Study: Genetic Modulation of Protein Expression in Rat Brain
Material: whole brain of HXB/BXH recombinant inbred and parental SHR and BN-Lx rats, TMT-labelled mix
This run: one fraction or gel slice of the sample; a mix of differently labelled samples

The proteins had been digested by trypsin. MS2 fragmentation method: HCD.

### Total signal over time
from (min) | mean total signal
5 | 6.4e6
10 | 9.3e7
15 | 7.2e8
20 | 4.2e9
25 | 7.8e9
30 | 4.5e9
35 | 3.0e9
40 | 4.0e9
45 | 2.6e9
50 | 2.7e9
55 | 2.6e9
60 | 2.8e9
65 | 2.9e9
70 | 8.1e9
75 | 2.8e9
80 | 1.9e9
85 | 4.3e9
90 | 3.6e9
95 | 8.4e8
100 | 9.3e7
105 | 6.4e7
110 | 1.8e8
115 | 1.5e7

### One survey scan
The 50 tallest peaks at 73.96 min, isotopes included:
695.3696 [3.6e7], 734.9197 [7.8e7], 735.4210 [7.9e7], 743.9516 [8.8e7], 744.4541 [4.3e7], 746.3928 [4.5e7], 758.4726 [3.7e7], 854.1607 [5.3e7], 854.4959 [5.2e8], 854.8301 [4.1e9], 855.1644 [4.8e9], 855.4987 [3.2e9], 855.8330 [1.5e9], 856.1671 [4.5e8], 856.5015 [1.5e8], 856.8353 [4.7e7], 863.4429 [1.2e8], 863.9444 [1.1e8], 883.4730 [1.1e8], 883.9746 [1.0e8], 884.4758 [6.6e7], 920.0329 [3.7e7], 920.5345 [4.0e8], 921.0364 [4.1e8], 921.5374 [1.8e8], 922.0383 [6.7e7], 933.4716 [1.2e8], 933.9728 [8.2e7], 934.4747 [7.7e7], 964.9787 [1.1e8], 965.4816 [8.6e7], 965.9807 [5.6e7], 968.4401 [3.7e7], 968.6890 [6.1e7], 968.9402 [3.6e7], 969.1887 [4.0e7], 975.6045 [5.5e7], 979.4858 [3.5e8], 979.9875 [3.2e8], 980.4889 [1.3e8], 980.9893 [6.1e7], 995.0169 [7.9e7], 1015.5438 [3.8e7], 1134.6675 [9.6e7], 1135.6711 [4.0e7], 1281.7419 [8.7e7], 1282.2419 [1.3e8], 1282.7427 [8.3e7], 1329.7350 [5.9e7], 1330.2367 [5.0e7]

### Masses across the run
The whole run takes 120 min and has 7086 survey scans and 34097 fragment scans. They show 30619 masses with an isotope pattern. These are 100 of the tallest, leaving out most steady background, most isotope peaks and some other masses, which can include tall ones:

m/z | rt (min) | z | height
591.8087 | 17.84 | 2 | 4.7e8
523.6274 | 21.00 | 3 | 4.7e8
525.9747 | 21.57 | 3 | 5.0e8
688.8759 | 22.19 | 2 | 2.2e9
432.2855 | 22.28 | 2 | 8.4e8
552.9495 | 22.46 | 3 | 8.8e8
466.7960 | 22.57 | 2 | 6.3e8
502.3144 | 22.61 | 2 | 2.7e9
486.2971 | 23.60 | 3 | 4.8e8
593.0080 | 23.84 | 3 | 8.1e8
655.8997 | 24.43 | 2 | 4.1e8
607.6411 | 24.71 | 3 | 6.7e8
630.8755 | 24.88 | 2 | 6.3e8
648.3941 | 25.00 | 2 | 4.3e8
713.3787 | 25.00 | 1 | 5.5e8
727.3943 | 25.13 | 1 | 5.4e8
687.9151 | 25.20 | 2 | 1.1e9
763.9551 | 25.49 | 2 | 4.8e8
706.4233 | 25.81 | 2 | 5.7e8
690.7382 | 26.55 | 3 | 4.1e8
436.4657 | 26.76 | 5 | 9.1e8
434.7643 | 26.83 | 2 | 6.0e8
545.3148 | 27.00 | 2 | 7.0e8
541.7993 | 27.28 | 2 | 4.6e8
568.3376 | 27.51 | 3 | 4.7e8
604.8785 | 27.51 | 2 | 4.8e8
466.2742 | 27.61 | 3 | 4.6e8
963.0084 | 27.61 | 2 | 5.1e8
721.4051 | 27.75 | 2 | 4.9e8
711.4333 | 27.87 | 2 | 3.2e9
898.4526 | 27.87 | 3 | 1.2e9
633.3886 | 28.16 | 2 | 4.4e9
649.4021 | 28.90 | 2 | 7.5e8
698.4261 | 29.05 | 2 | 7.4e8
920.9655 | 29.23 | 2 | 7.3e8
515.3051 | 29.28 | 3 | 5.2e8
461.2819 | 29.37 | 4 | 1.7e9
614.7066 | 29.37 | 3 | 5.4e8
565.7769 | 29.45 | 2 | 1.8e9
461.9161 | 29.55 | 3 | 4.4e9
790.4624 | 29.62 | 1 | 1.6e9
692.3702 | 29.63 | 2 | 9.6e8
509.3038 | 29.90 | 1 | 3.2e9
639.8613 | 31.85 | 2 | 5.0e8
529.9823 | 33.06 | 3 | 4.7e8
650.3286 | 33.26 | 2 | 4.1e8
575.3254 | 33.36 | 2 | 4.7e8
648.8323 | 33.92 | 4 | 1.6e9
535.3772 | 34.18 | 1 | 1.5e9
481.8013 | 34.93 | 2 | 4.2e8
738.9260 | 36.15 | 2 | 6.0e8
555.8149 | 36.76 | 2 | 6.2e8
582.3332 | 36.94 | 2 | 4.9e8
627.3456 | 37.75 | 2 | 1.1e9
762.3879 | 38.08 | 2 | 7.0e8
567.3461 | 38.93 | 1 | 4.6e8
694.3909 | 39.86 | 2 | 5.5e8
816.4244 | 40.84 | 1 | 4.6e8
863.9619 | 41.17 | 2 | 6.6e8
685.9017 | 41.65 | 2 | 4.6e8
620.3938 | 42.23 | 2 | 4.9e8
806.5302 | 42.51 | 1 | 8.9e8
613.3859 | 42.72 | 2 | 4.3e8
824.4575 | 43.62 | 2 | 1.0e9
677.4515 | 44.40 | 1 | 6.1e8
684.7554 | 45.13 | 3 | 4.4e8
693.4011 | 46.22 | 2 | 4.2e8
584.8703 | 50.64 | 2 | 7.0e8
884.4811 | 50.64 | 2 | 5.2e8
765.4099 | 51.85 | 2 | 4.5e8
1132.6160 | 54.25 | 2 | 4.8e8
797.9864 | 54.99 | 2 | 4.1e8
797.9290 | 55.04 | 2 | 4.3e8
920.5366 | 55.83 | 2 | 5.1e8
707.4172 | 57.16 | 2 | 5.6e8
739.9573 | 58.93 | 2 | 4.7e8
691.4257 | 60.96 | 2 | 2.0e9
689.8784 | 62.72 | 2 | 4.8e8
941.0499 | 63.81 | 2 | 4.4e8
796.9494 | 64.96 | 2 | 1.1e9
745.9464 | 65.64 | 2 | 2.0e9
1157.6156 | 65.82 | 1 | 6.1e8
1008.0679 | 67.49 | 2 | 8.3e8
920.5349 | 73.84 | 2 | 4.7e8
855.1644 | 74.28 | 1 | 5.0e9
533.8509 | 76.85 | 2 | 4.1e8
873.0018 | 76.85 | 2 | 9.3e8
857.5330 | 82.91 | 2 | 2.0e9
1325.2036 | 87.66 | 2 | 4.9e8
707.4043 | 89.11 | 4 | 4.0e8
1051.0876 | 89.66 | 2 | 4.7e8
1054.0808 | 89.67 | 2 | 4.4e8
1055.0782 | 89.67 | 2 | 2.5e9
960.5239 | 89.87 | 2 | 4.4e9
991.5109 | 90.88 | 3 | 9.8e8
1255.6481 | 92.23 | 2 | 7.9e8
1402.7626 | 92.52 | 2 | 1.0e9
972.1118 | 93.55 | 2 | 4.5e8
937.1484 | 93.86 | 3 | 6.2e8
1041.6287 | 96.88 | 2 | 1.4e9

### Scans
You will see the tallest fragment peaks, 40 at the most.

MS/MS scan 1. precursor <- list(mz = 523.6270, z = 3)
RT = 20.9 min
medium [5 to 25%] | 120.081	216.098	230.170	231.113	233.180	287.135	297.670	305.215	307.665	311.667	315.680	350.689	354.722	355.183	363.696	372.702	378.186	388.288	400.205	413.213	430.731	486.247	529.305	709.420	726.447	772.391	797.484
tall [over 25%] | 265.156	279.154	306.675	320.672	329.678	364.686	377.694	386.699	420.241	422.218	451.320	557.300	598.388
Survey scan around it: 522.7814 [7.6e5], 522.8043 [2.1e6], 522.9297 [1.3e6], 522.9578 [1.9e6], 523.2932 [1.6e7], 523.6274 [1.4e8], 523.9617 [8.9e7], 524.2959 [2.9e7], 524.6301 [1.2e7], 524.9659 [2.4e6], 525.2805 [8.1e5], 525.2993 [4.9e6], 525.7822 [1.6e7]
Potential peptides:
- [+304.2071]-DHTNAQFK[+304.2071] (almost certain)
Protein: NADH dehydrogenase [ubiquinone] iron-sulfur protein 3, mitochondrial (Ndufs3, D3ZG43)
Ions assigned: 451.32 is y1 | 598.39 is y2 | 726.45 is y3 | 797.48 is y4 | 420.24 is b1 | 557.30 is b2 | 279.15 is b2²⁺ | 329.68 is b3²⁺ | 772.39 is b4 | 386.70 is b4²⁺ | 422.22 is b5²⁺ | 486.25 is b6²⁺ | 709.42 is y3-NH3 | 320.67 is b3-H2O²⁺ | 377.69 is b4-H2O²⁺ | 378.19 is b4-NH3²⁺ | 413.21 is b5-H2O²⁺ | 529.31 is a2 | 216.10 is internal TN | 287.14 is internal TNA | 120.08 is imm(F) | 305.22 is intact tag

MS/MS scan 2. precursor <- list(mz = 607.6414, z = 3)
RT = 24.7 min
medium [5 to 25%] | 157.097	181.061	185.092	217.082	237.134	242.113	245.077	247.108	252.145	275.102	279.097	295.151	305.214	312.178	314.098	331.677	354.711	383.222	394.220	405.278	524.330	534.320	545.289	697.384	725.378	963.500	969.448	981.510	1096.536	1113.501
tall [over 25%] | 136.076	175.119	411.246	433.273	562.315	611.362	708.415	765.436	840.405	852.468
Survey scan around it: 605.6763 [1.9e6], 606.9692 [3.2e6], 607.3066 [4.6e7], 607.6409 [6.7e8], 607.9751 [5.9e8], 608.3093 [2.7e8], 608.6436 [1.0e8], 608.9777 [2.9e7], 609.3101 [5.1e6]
Potential peptides:
- [+304.2071]-QEYDESGPSIVHR (almost certain)
Protein: Actin, cytoplasmic 2 (Actg1, P63259) (or a close relative)
Ions assigned: 175.12 is y1 | 312.18 is y2 | 411.25 is y3 | 524.33 is y4 | 611.36 is y5 | 708.42 is y6 | 354.71 is y6²⁺ | 765.44 is y7 | 383.22 is y7²⁺ | 852.47 is y8 | 981.51 is y9 | 1096.54 is y10 | 433.27 is b1 | 562.32 is b2 | 725.38 is b3 | 840.41 is b4 | 969.45 is b5 | 1113.50 is b7 | 295.15 is y2-NH3 | 394.22 is y3-NH3 | 963.50 is y9-H2O | 545.29 is b2-NH3 | 405.28 is a1 | 534.32 is a2 | 697.38 is a3 | 157.10 is internal PS-CO | 185.09 is internal PS | 217.08 is internal ES | 237.13 is internal VH | 242.11 is internal SGP | 245.08 is internal DE | 279.10 is internal YD | 136.08 is imm(Y) | 305.21 is intact tag

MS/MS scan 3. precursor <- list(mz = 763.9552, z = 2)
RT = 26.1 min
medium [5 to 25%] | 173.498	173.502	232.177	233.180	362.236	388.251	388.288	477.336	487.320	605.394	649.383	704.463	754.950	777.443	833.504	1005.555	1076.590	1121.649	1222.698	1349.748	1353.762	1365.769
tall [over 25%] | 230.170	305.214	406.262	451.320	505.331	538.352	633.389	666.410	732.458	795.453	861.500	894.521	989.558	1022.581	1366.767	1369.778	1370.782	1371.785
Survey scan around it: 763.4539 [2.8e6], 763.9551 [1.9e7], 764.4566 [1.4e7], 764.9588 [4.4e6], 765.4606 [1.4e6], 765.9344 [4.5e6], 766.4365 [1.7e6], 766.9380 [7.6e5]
Potential peptides:
- [+304.2071]-TVQVEQSK[+304.2071] (almost certain)
Protein: Septin-7 (Septin7, Q9WVC0)
Ions assigned: 451.32 is y1 | 538.35 is y2 | 666.41 is y3 | 795.45 is y4 | 894.52 is y5 | 1022.58 is y6 | 1121.65 is y7 | 406.26 is b1 | 505.33 is b2 | 633.39 is b3 | 732.46 is b4 | 861.50 is b5 | 989.56 is b6 | 1076.59 is b7 | 649.38 is y3-NH3 | 777.44 is y4-H2O | 1005.56 is y6-NH3 | 487.32 is b2-H2O | 477.34 is a2 | 605.39 is a3 | 704.46 is a4 | 833.50 is a5 | 754.95 is parent-H2O²⁺ | 305.21 is intact tag

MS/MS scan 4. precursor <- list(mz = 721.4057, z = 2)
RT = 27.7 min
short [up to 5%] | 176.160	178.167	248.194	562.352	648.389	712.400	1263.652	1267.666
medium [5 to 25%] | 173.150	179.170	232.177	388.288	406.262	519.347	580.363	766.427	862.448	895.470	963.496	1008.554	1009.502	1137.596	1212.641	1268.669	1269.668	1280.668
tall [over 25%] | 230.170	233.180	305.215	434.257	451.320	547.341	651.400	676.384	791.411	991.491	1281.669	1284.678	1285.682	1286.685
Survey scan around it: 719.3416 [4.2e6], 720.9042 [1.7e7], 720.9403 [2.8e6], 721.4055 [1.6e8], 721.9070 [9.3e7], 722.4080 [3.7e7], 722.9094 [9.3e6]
Potential peptides:
- [+304.2071]-ELEDAEK[+304.2071] (highly likely)
- [+304.2071]-EIEDAEK[+304.2071] (less likely)
Leucine and isoleucine cannot be told apart here.
Protein: 26S proteasome non-ATPase regulatory subunit 6 (Psmd6, Q6PCT9)
Ions assigned (top candidate): 451.32 is y1 | 580.36 is y2 | 651.40 is y3 | 766.43 is y4 | 895.47 is y5 | 1008.55 is y6 | 434.26 is b1 | 547.34 is b2 | 676.38 is b3 | 791.41 is b4 | 862.45 is b5 | 991.49 is b6 | 562.35 is y2-H2O | 406.26 is a1 | 519.35 is a2 | 648.39 is a3 | 963.50 is a6 | 712.40 is parent-H2O²⁺ | 305.22 is intact tag

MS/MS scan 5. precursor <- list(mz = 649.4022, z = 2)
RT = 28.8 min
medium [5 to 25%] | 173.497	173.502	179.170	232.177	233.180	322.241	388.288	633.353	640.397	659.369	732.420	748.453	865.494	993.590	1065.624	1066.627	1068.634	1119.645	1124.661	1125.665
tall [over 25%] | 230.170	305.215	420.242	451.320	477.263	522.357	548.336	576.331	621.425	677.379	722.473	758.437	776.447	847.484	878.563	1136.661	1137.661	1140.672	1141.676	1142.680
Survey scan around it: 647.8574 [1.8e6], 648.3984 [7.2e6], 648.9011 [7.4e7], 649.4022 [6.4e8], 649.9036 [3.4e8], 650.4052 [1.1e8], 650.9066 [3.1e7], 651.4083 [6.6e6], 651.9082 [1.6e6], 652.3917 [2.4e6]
Potential peptides:
- [+304.2071]-DGVTVAK[+304.2071] (almost certain)
Protein: 60 kDa heat shock protein, mitochondrial (Hspd1, P63039)
Ions assigned: 451.32 is y1 | 522.36 is y2 | 621.43 is y3 | 722.47 is y4 | 878.56 is y6 | 420.24 is b1 | 477.26 is b2 | 576.33 is b3 | 677.38 is b4 | 776.45 is b5 | 847.48 is b6 | 659.37 is b4-H2O | 758.44 is b5-H2O | 548.34 is a3 | 748.45 is a5 | 640.40 is parent-H2O²⁺ | 305.22 is intact tag

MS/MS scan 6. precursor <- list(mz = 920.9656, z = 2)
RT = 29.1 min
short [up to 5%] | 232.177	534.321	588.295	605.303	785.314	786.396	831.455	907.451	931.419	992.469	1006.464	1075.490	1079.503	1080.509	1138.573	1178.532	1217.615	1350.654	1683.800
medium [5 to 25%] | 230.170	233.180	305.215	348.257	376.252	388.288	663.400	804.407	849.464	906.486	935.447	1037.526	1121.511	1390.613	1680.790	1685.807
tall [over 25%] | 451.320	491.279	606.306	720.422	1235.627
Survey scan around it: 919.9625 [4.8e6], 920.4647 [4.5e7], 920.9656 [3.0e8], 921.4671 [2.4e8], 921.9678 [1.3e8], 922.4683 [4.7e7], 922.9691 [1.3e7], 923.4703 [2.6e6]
Potential peptides:
- [+304.2071]-ADDPTMGEGPDK[+304.2071] (almost certain)
Protein: Syntaxin-binding protein 1 (Stxbp1, P61765)
Ions assigned: 451.32 is y1 | 663.40 is y3 | 720.42 is y4 | 849.46 is y5 | 906.49 is y6 | 1037.53 is y7 | 1138.57 is y8 | 1235.63 is y9 | 1350.65 is y10 | 376.25 is b1 | 491.28 is b2 | 606.31 is b3 | 804.41 is b5 | 935.45 is b6 | 992.47 is b7 | 1121.51 is b8 | 1178.53 is b9 | 1390.61 is b11 | 831.46 is y5-H2O | 1217.62 is y9-H2O | 588.30 is b3-H2O | 786.40 is b5-H2O | 348.26 is a1 | 907.45 is a6 | 305.22 is intact tag

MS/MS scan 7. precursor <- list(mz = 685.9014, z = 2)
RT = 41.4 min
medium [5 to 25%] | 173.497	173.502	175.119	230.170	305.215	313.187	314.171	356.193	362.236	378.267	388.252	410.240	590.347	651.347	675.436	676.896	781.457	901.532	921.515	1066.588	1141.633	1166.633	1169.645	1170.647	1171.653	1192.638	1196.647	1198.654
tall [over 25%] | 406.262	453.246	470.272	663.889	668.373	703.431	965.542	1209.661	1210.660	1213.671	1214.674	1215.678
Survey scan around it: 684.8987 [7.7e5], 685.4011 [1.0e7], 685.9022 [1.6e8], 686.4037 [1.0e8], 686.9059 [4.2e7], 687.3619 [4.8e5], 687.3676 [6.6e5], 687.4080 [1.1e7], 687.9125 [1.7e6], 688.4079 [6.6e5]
Potential peptides:
- [+304.2071]-TPSLPTPPTR (almost certain)
Protein: Microtubule-associated protein tau (Mapt, P19332)
Ions assigned: 175.12 is y1 | 470.27 is y4 | 668.37 is y6 | 781.46 is y7 | 965.54 is y9 | 406.26 is b1 | 590.35 is b3 | 703.43 is b4 | 901.53 is b6 | 356.19 is y3-NH3 | 453.25 is y4-NH3 | 651.35 is y6-NH3 | 378.27 is a1 | 675.44 is a4 | 676.90 is parent-H2O²⁺ | 305.22 is intact tag

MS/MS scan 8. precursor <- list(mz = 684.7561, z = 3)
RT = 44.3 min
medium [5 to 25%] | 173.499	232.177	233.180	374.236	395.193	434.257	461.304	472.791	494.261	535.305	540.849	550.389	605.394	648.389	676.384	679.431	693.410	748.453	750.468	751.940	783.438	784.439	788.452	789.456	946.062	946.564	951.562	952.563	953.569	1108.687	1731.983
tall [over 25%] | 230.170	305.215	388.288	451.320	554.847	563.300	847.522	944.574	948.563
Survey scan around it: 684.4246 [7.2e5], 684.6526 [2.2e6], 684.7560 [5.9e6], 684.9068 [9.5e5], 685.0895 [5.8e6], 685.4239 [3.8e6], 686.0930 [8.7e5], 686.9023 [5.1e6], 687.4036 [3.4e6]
Potential peptides:
- [+304.2071]-EEIK[+304.2071]PPAEVK[+304.2071] (almost certain)
Protein: Neurofilament heavy polypeptide (Nefh, P16884)
Ions assigned: 451.32 is y1 | 550.39 is y2 | 679.43 is y3 | 750.47 is y4 | 847.52 is y5 | 944.57 is y6 | 472.79 is y6²⁺ | 434.26 is b1 | 563.30 is b2 | 676.38 is b3 | 1108.69 is b4 | 554.85 is b4²⁺ | 751.94 is b8²⁺ | 535.31 is a2 | 648.39 is a3 | 395.19 is internal PPAE | 494.26 is internal PPAEV | 305.22 is intact tag

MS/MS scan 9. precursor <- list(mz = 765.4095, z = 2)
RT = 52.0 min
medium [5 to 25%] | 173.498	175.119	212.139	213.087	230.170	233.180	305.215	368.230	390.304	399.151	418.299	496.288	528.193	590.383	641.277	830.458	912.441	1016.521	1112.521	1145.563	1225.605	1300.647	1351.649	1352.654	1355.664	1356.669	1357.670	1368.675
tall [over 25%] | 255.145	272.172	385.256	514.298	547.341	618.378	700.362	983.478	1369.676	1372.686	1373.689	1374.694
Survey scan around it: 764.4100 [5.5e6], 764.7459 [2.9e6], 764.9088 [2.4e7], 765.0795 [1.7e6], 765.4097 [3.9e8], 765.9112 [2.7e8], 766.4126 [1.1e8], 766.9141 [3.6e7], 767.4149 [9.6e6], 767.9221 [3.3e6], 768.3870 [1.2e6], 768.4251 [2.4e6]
Potential peptides:
- [+304.2071]-LEAPDADELPR (almost certain)
Protein: Aconitate hydratase, mitochondrial (Aco2, Q9ER34)
Ions assigned: 175.12 is y1 | 272.17 is y2 | 385.26 is y3 | 514.30 is y4 | 700.36 is y6 | 912.44 is y8 | 983.48 is y9 | 1112.52 is y10 | 418.30 is b1 | 547.34 is b2 | 618.38 is b3 | 830.46 is b5 | 1016.52 is b7 | 1145.56 is b8 | 255.15 is y2-NH3 | 368.23 is y3-NH3 | 496.29 is y4-H2O | 390.30 is a1 | 590.38 is a3 | 213.09 is internal PD | 399.15 is internal PDAD | 528.19 is internal PDADE | 641.28 is internal PDADEL | 305.22 is intact tag

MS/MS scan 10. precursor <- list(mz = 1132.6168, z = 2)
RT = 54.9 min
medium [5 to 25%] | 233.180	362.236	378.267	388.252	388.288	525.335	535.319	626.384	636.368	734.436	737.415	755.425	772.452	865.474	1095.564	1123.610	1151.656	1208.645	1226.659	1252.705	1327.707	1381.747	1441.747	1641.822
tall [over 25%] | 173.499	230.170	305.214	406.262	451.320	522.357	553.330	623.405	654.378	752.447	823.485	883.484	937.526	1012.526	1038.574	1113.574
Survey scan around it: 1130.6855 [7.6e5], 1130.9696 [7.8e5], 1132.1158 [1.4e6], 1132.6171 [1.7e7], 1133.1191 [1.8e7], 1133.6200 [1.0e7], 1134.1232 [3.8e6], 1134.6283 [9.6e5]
Potential peptides:
- [+304.2071]-TFTTQETITNAETAK[+304.2071] (almost certain)
Protein: Glucose-6-phosphate isomerase (Gpi, Q6P6V0)
Ions assigned: 451.32 is y1 | 522.36 is y2 | 623.41 is y3 | 752.45 is y4 | 823.49 is y5 | 937.53 is y6 | 1038.57 is y7 | 1151.66 is y8 | 1252.71 is y9 | 1381.75 is y10 | 406.26 is b1 | 553.33 is b2 | 654.38 is b3 | 755.43 is b4 | 883.48 is b5 | 1012.53 is b6 | 1113.57 is b7 | 1226.66 is b8 | 1327.71 is b9 | 1441.75 is b10 | 1641.82 is b12 | 734.44 is y4-H2O | 535.32 is b2-H2O | 636.37 is b3-H2O | 737.42 is b4-H2O | 865.47 is b5-H2O | 1095.56 is b7-H2O | 1208.65 is b8-H2O | 378.27 is a1 | 525.34 is a2 | 626.38 is a3 | 1123.61 is parent-H2O²⁺ | 305.21 is intact tag

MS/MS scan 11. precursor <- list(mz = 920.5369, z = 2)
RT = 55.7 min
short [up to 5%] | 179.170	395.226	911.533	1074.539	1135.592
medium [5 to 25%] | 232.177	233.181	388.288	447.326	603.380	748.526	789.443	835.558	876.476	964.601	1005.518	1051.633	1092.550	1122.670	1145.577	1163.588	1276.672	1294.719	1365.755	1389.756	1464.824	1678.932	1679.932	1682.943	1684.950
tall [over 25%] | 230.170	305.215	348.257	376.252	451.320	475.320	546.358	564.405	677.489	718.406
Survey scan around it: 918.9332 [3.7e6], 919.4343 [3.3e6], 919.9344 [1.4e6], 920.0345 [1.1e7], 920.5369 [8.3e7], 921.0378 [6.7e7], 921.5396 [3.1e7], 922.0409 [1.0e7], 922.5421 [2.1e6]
Potential peptides:
- [+304.2071]-AVAGDASESALLK[+304.2071] (almost certain)
Protein: Sodium/potassium-transporting ATPase subunit alpha-1 (Atp1a1, P06685)
Ions assigned: 451.32 is y1 | 564.41 is y2 | 677.49 is y3 | 748.53 is y4 | 835.56 is y5 | 964.60 is y6 | 1051.63 is y7 | 1122.67 is y8 | 1294.72 is y10 | 1365.76 is y11 | 1464.82 is y12 | 376.25 is b1 | 475.32 is b2 | 546.36 is b3 | 603.38 is b4 | 718.41 is b5 | 789.44 is b6 | 876.48 is b7 | 1005.52 is b8 | 1092.55 is b9 | 1163.59 is b10 | 1276.67 is b11 | 1389.76 is b12 | 1074.54 is b9-H2O | 1145.58 is b10-H2O | 348.26 is a1 | 447.33 is a2 | 1135.59 is a10 | 911.53 is parent-H2O²⁺ | 305.22 is intact tag

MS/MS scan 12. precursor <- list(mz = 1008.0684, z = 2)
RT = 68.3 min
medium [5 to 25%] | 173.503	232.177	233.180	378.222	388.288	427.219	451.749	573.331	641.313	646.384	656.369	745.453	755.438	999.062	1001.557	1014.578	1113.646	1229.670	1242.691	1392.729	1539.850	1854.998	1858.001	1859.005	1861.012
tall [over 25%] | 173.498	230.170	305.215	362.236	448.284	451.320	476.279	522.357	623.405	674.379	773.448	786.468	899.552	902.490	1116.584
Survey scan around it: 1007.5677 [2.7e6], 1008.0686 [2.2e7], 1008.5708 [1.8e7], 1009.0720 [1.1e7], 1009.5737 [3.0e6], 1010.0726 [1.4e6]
Potential peptides:
- [+304.2071]-GNPTVEVDLYTAK[+304.2071] (almost certain)
Protein: Alpha-enolase (Eno1, P04764)
Ions assigned: 451.32 is y1 | 522.36 is y2 | 623.41 is y3 | 786.47 is y4 | 899.55 is y5 | 1014.58 is y6 | 1113.65 is y7 | 1242.69 is y8 | 1539.85 is y11 | 362.24 is b1 | 476.28 is b2 | 573.33 is b3 | 674.38 is b4 | 773.45 is b5 | 902.49 is b6 | 1001.56 is b7 | 1116.58 is b8 | 1229.67 is b9 | 1392.73 is b10 | 656.37 is b4-H2O | 755.44 is b5-H2O | 448.28 is a2 | 646.38 is a4 | 745.45 is a5 | 999.06 is parent-H2O²⁺ | 427.22 is internal PTVE | 641.31 is internal PTVEVD | 305.22 is intact tag

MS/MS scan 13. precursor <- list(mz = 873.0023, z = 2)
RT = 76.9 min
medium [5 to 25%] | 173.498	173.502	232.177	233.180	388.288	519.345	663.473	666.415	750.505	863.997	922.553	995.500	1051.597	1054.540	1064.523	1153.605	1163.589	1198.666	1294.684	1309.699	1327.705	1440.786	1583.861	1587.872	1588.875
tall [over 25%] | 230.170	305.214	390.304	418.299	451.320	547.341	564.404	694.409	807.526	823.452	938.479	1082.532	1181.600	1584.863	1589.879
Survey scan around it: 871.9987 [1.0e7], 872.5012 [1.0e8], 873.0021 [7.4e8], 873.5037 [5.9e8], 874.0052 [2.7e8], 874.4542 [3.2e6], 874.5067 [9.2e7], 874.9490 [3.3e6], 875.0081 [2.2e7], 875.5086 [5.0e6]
Potential peptides:
- [+304.2071]-LEFEDGSVLK[+304.2071] (almost certain)
Protein: Ubiquitin carboxyl-terminal hydrolase isozyme L1 (Uchl1, Q00981)
Ions assigned: 451.32 is y1 | 564.40 is y2 | 663.47 is y3 | 750.51 is y4 | 807.53 is y5 | 922.55 is y6 | 1051.60 is y7 | 1198.67 is y8 | 1327.71 is y9 | 418.30 is b1 | 547.34 is b2 | 694.41 is b3 | 823.45 is b4 | 938.48 is b5 | 995.50 is b6 | 1082.53 is b7 | 1181.60 is b8 | 1294.68 is b9 | 1309.70 is y9-H2O | 1064.52 is b7-H2O | 1163.59 is b8-H2O | 390.30 is a1 | 519.35 is a2 | 666.42 is a3 | 1054.54 is a7 | 1153.61 is a8 | 864.00 is parent-H2O²⁺ | 305.21 is intact tag

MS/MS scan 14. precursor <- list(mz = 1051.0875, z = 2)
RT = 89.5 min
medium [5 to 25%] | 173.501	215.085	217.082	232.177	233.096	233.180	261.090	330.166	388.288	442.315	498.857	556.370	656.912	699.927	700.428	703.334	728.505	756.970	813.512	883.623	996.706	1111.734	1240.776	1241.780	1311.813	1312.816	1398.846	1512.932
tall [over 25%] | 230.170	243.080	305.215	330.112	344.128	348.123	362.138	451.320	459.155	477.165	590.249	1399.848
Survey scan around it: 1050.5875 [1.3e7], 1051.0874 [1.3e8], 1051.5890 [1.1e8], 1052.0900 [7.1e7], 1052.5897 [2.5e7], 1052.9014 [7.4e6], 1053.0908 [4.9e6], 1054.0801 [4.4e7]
Potential peptides:
- [+42.0106]-SMTDLLSAEDIK[+304.2071]K[+304.2071] (almost certain)
Protein: Parvalbumin alpha (Pvalb, P02625)
Ions assigned: 451.32 is y1 | 883.62 is y2 | 996.71 is y3 | 1111.73 is y4 | 1240.78 is y5 | 1311.81 is y6 | 1398.85 is y7 | 699.93 is y7²⁺ | 261.09 is b2 | 362.14 is b3 | 477.17 is b4 | 590.25 is b5 | 703.33 is b6 | 243.08 is b2-H2O | 344.13 is b3-H2O | 459.16 is b4-H2O | 233.10 is a2 | 217.08 is internal TD | 330.11 is internal MTD-H2O | 330.17 is internal TDL | 348.12 is internal MTD | 305.22 is intact tag | 700.43 is y7²⁺+i | 1241.78 is y5+i | 1312.82 is y6+i | 1399.85 is y7+i

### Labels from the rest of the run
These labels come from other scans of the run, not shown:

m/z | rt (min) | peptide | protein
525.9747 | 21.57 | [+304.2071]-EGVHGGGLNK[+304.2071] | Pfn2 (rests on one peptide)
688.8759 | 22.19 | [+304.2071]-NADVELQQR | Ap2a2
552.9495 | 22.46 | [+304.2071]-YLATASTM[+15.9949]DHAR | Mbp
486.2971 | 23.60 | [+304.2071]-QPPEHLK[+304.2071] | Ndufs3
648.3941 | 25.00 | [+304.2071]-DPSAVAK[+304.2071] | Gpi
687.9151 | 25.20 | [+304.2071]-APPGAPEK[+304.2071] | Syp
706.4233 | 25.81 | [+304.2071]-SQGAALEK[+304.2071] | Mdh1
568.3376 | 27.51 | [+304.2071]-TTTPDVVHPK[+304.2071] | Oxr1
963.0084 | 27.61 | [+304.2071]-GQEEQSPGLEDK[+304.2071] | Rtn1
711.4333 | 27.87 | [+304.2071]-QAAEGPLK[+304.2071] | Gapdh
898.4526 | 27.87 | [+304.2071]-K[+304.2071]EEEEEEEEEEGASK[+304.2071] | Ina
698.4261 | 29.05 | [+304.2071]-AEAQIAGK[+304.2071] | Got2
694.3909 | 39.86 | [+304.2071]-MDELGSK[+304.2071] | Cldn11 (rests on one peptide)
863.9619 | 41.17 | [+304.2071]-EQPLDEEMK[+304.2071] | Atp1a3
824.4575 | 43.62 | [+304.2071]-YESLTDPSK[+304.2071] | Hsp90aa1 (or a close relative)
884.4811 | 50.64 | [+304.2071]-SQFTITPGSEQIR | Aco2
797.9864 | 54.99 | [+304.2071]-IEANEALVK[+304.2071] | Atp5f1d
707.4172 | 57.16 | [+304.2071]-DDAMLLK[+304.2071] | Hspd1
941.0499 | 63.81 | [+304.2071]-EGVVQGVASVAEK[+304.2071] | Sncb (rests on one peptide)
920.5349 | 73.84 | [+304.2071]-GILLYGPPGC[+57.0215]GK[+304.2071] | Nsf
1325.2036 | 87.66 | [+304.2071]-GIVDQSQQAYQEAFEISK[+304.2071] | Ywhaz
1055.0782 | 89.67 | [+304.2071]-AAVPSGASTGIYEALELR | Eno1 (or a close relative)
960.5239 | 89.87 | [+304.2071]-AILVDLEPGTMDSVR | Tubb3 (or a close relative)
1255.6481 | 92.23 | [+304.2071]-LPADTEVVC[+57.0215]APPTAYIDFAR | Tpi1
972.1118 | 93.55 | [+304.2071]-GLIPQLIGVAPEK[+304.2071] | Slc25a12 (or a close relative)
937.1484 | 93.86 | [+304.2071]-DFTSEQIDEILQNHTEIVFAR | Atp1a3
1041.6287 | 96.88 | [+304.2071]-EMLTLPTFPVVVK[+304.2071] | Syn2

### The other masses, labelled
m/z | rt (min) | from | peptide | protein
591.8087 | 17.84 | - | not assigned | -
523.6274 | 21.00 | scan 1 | [+304.2071]-DHTNAQFK[+304.2071] | Ndufs3
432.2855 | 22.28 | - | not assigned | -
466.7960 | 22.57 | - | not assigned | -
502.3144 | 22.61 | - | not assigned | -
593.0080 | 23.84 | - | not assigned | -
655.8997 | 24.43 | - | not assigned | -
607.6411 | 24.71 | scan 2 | [+304.2071]-QEYDESGPSIVHR | Actg1 (or a close relative)
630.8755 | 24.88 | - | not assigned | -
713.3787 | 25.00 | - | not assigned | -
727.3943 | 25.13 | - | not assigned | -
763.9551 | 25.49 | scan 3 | [+304.2071]-TVQVEQSK[+304.2071] | Septin7
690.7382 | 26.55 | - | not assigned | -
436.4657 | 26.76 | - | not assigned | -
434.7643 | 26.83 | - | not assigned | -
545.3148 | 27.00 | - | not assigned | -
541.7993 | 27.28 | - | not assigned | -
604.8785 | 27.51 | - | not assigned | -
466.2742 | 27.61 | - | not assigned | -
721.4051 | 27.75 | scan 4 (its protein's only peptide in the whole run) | [+304.2071]-ELEDAEK[+304.2071] | Psmd6 (rests on one peptide)
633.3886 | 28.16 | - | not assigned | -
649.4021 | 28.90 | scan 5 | [+304.2071]-DGVTVAK[+304.2071] | Hspd1
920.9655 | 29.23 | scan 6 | [+304.2071]-ADDPTMGEGPDK[+304.2071] | Stxbp1
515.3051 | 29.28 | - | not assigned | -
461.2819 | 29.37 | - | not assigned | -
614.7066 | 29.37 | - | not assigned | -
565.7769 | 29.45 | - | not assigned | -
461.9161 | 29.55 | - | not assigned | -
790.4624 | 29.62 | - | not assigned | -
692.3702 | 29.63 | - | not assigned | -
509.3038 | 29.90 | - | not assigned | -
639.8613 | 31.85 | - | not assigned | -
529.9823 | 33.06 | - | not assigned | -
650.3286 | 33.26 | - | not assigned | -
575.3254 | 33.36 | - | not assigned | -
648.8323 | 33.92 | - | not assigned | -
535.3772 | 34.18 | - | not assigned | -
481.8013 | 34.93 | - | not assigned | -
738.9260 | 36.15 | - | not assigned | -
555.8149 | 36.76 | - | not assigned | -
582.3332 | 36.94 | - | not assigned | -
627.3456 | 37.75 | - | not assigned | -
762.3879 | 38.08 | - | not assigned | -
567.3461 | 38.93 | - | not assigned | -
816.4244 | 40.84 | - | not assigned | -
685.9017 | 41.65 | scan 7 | [+304.2071]-TPSLPTPPTR | Mapt
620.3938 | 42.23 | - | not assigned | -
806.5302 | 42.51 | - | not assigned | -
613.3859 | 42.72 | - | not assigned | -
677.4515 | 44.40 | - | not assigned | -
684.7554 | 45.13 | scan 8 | [+304.2071]-EEIK[+304.2071]PPAEVK[+304.2071] | Nefh
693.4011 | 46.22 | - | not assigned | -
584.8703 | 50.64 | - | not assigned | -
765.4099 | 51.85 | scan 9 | [+304.2071]-LEAPDADELPR | Aco2
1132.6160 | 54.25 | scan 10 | [+304.2071]-TFTTQETITNAETAK[+304.2071] | Gpi
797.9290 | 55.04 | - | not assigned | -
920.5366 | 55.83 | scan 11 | [+304.2071]-AVAGDASESALLK[+304.2071] | Atp1a1
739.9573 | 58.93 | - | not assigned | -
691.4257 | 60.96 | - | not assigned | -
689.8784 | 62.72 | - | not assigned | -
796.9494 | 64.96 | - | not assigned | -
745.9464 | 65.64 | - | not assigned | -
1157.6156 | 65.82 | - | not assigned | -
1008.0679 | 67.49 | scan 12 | [+304.2071]-GNPTVEVDLYTAK[+304.2071] | Eno1
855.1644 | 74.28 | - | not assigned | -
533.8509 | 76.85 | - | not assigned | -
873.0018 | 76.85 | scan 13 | [+304.2071]-LEFEDGSVLK[+304.2071] | Uchl1
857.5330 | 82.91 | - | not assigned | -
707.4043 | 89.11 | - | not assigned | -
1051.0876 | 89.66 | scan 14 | [+42.0106]-SMTDLLSAEDIK[+304.2071]K[+304.2071] | Pvalb
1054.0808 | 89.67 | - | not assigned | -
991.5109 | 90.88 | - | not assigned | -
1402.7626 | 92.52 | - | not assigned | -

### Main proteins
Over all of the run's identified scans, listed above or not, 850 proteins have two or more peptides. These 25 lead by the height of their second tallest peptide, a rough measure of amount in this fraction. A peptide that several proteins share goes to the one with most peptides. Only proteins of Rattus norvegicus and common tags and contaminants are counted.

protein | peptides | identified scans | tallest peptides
Alpha-enolase (Eno1, P04764) | 3 | 22 | 2.5e9 8.3e8 6.3e6
Actin, cytoplasmic 2 (Actg1, P63259) | 6 | 28 | 4.3e9 6.7e8 2.1e7
Sodium/potassium-transporting ATPase subunit alpha-3 (Atp1a3, P06687) | 5 | 106 | 6.6e8 6.2e8 6.8e7
Myelin basic protein (Mbp, P02688) | 4 | 27 | 8.8e8 5.9e8 5.2e7
60 kDa heat shock protein, mitochondrial (Hspd1, P63039) | 6 | 57 | 7.5e8 5.6e8 3.5e8
NADH dehydrogenase [ubiquinone] iron-sulfur protein 3, mitochondrial (Ndufs3, D3ZG43) | 2 | 10 | 4.8e8 4.7e8
Aconitate hydratase, mitochondrial (Aco2, Q9ER34) | 7 | 22 | 5.2e8 4.5e8 5.8e7
Glucose-6-phosphate isomerase (Gpi, Q6P6V0) | 4 | 17 | 4.8e8 4.3e8 2.6e8
Septin-7 (Septin7, Q9WVC0) | 2 | 6 | 4.8e8 3.5e8
Glyceraldehyde-3-phosphate dehydrogenase (Gapdh, P04797) | 3 | 10 | 3.2e9 3.3e8 2.3e6
Synaptophysin (Syp, P07825) | 2 | 20 | 1.1e9 3.1e8
Sodium/potassium-transporting ATPase subunit alpha-1 (Atp1a1, P06685) | 4 | 36 | 5.1e8 2.4e8 2.9e7
Vesicle-fusing ATPase (Nsf, Q9QUL6) | 4 | 30 | 4.7e8 2.4e8 2.4e8
Neural cell adhesion molecule 1 (Ncam1, P13596) | 3 | 18 | 3.3e8 2.3e8 1.5e7
Tubulin beta-3 chain (Tubb3, Q4QRB4) | 5 | 66 | 4.4e9 2.2e8 5.2e7
Clathrin heavy chain 1 (Cltc, P11442) | 5 | 11 | 2.4e8 2.2e8 3.8e6
Plasma membrane calcium-transporting ATPase 2 (Atp2b2, P11506) | 8 | 30 | 2.5e8 2.0e8 1.5e8
Succinate-semialdehyde dehydrogenase, mitochondrial (Aldh5a1, P51650) | 3 | 8 | 3.8e8 1.9e8 1.8e7
Spectrin alpha chain, non-erythrocytic 1 (Sptan1, P16086) | 30 | 99 | 1.8e8 1.8e8 1.4e8
Sodium/potassium-transporting ATPase subunit alpha-2 (Atp1a2, P06686) | 11 | 48 | 2.8e8 1.7e8 1.3e8
Alpha-internexin (Ina, P23565) | 7 | 30 | 1.2e9 1.6e8 1.5e8
Syntaxin-binding protein 1 (Stxbp1, P61765) | 6 | 33 | 7.3e8 1.5e8 9.9e7
Neurofilament medium polypeptide (Nefm, P12839) | 9 | 27 | 1.6e8 1.5e8 4.0e7
Malate dehydrogenase, cytoplasmic (Mdh1, O88989) | 5 | 14 | 5.7e8 1.5e8 4.7e7
Endoplasmic reticulum chaperone BiP (Hspa5, P06761) | 4 | 9 | 1.5e8 1.5e8 6.2e7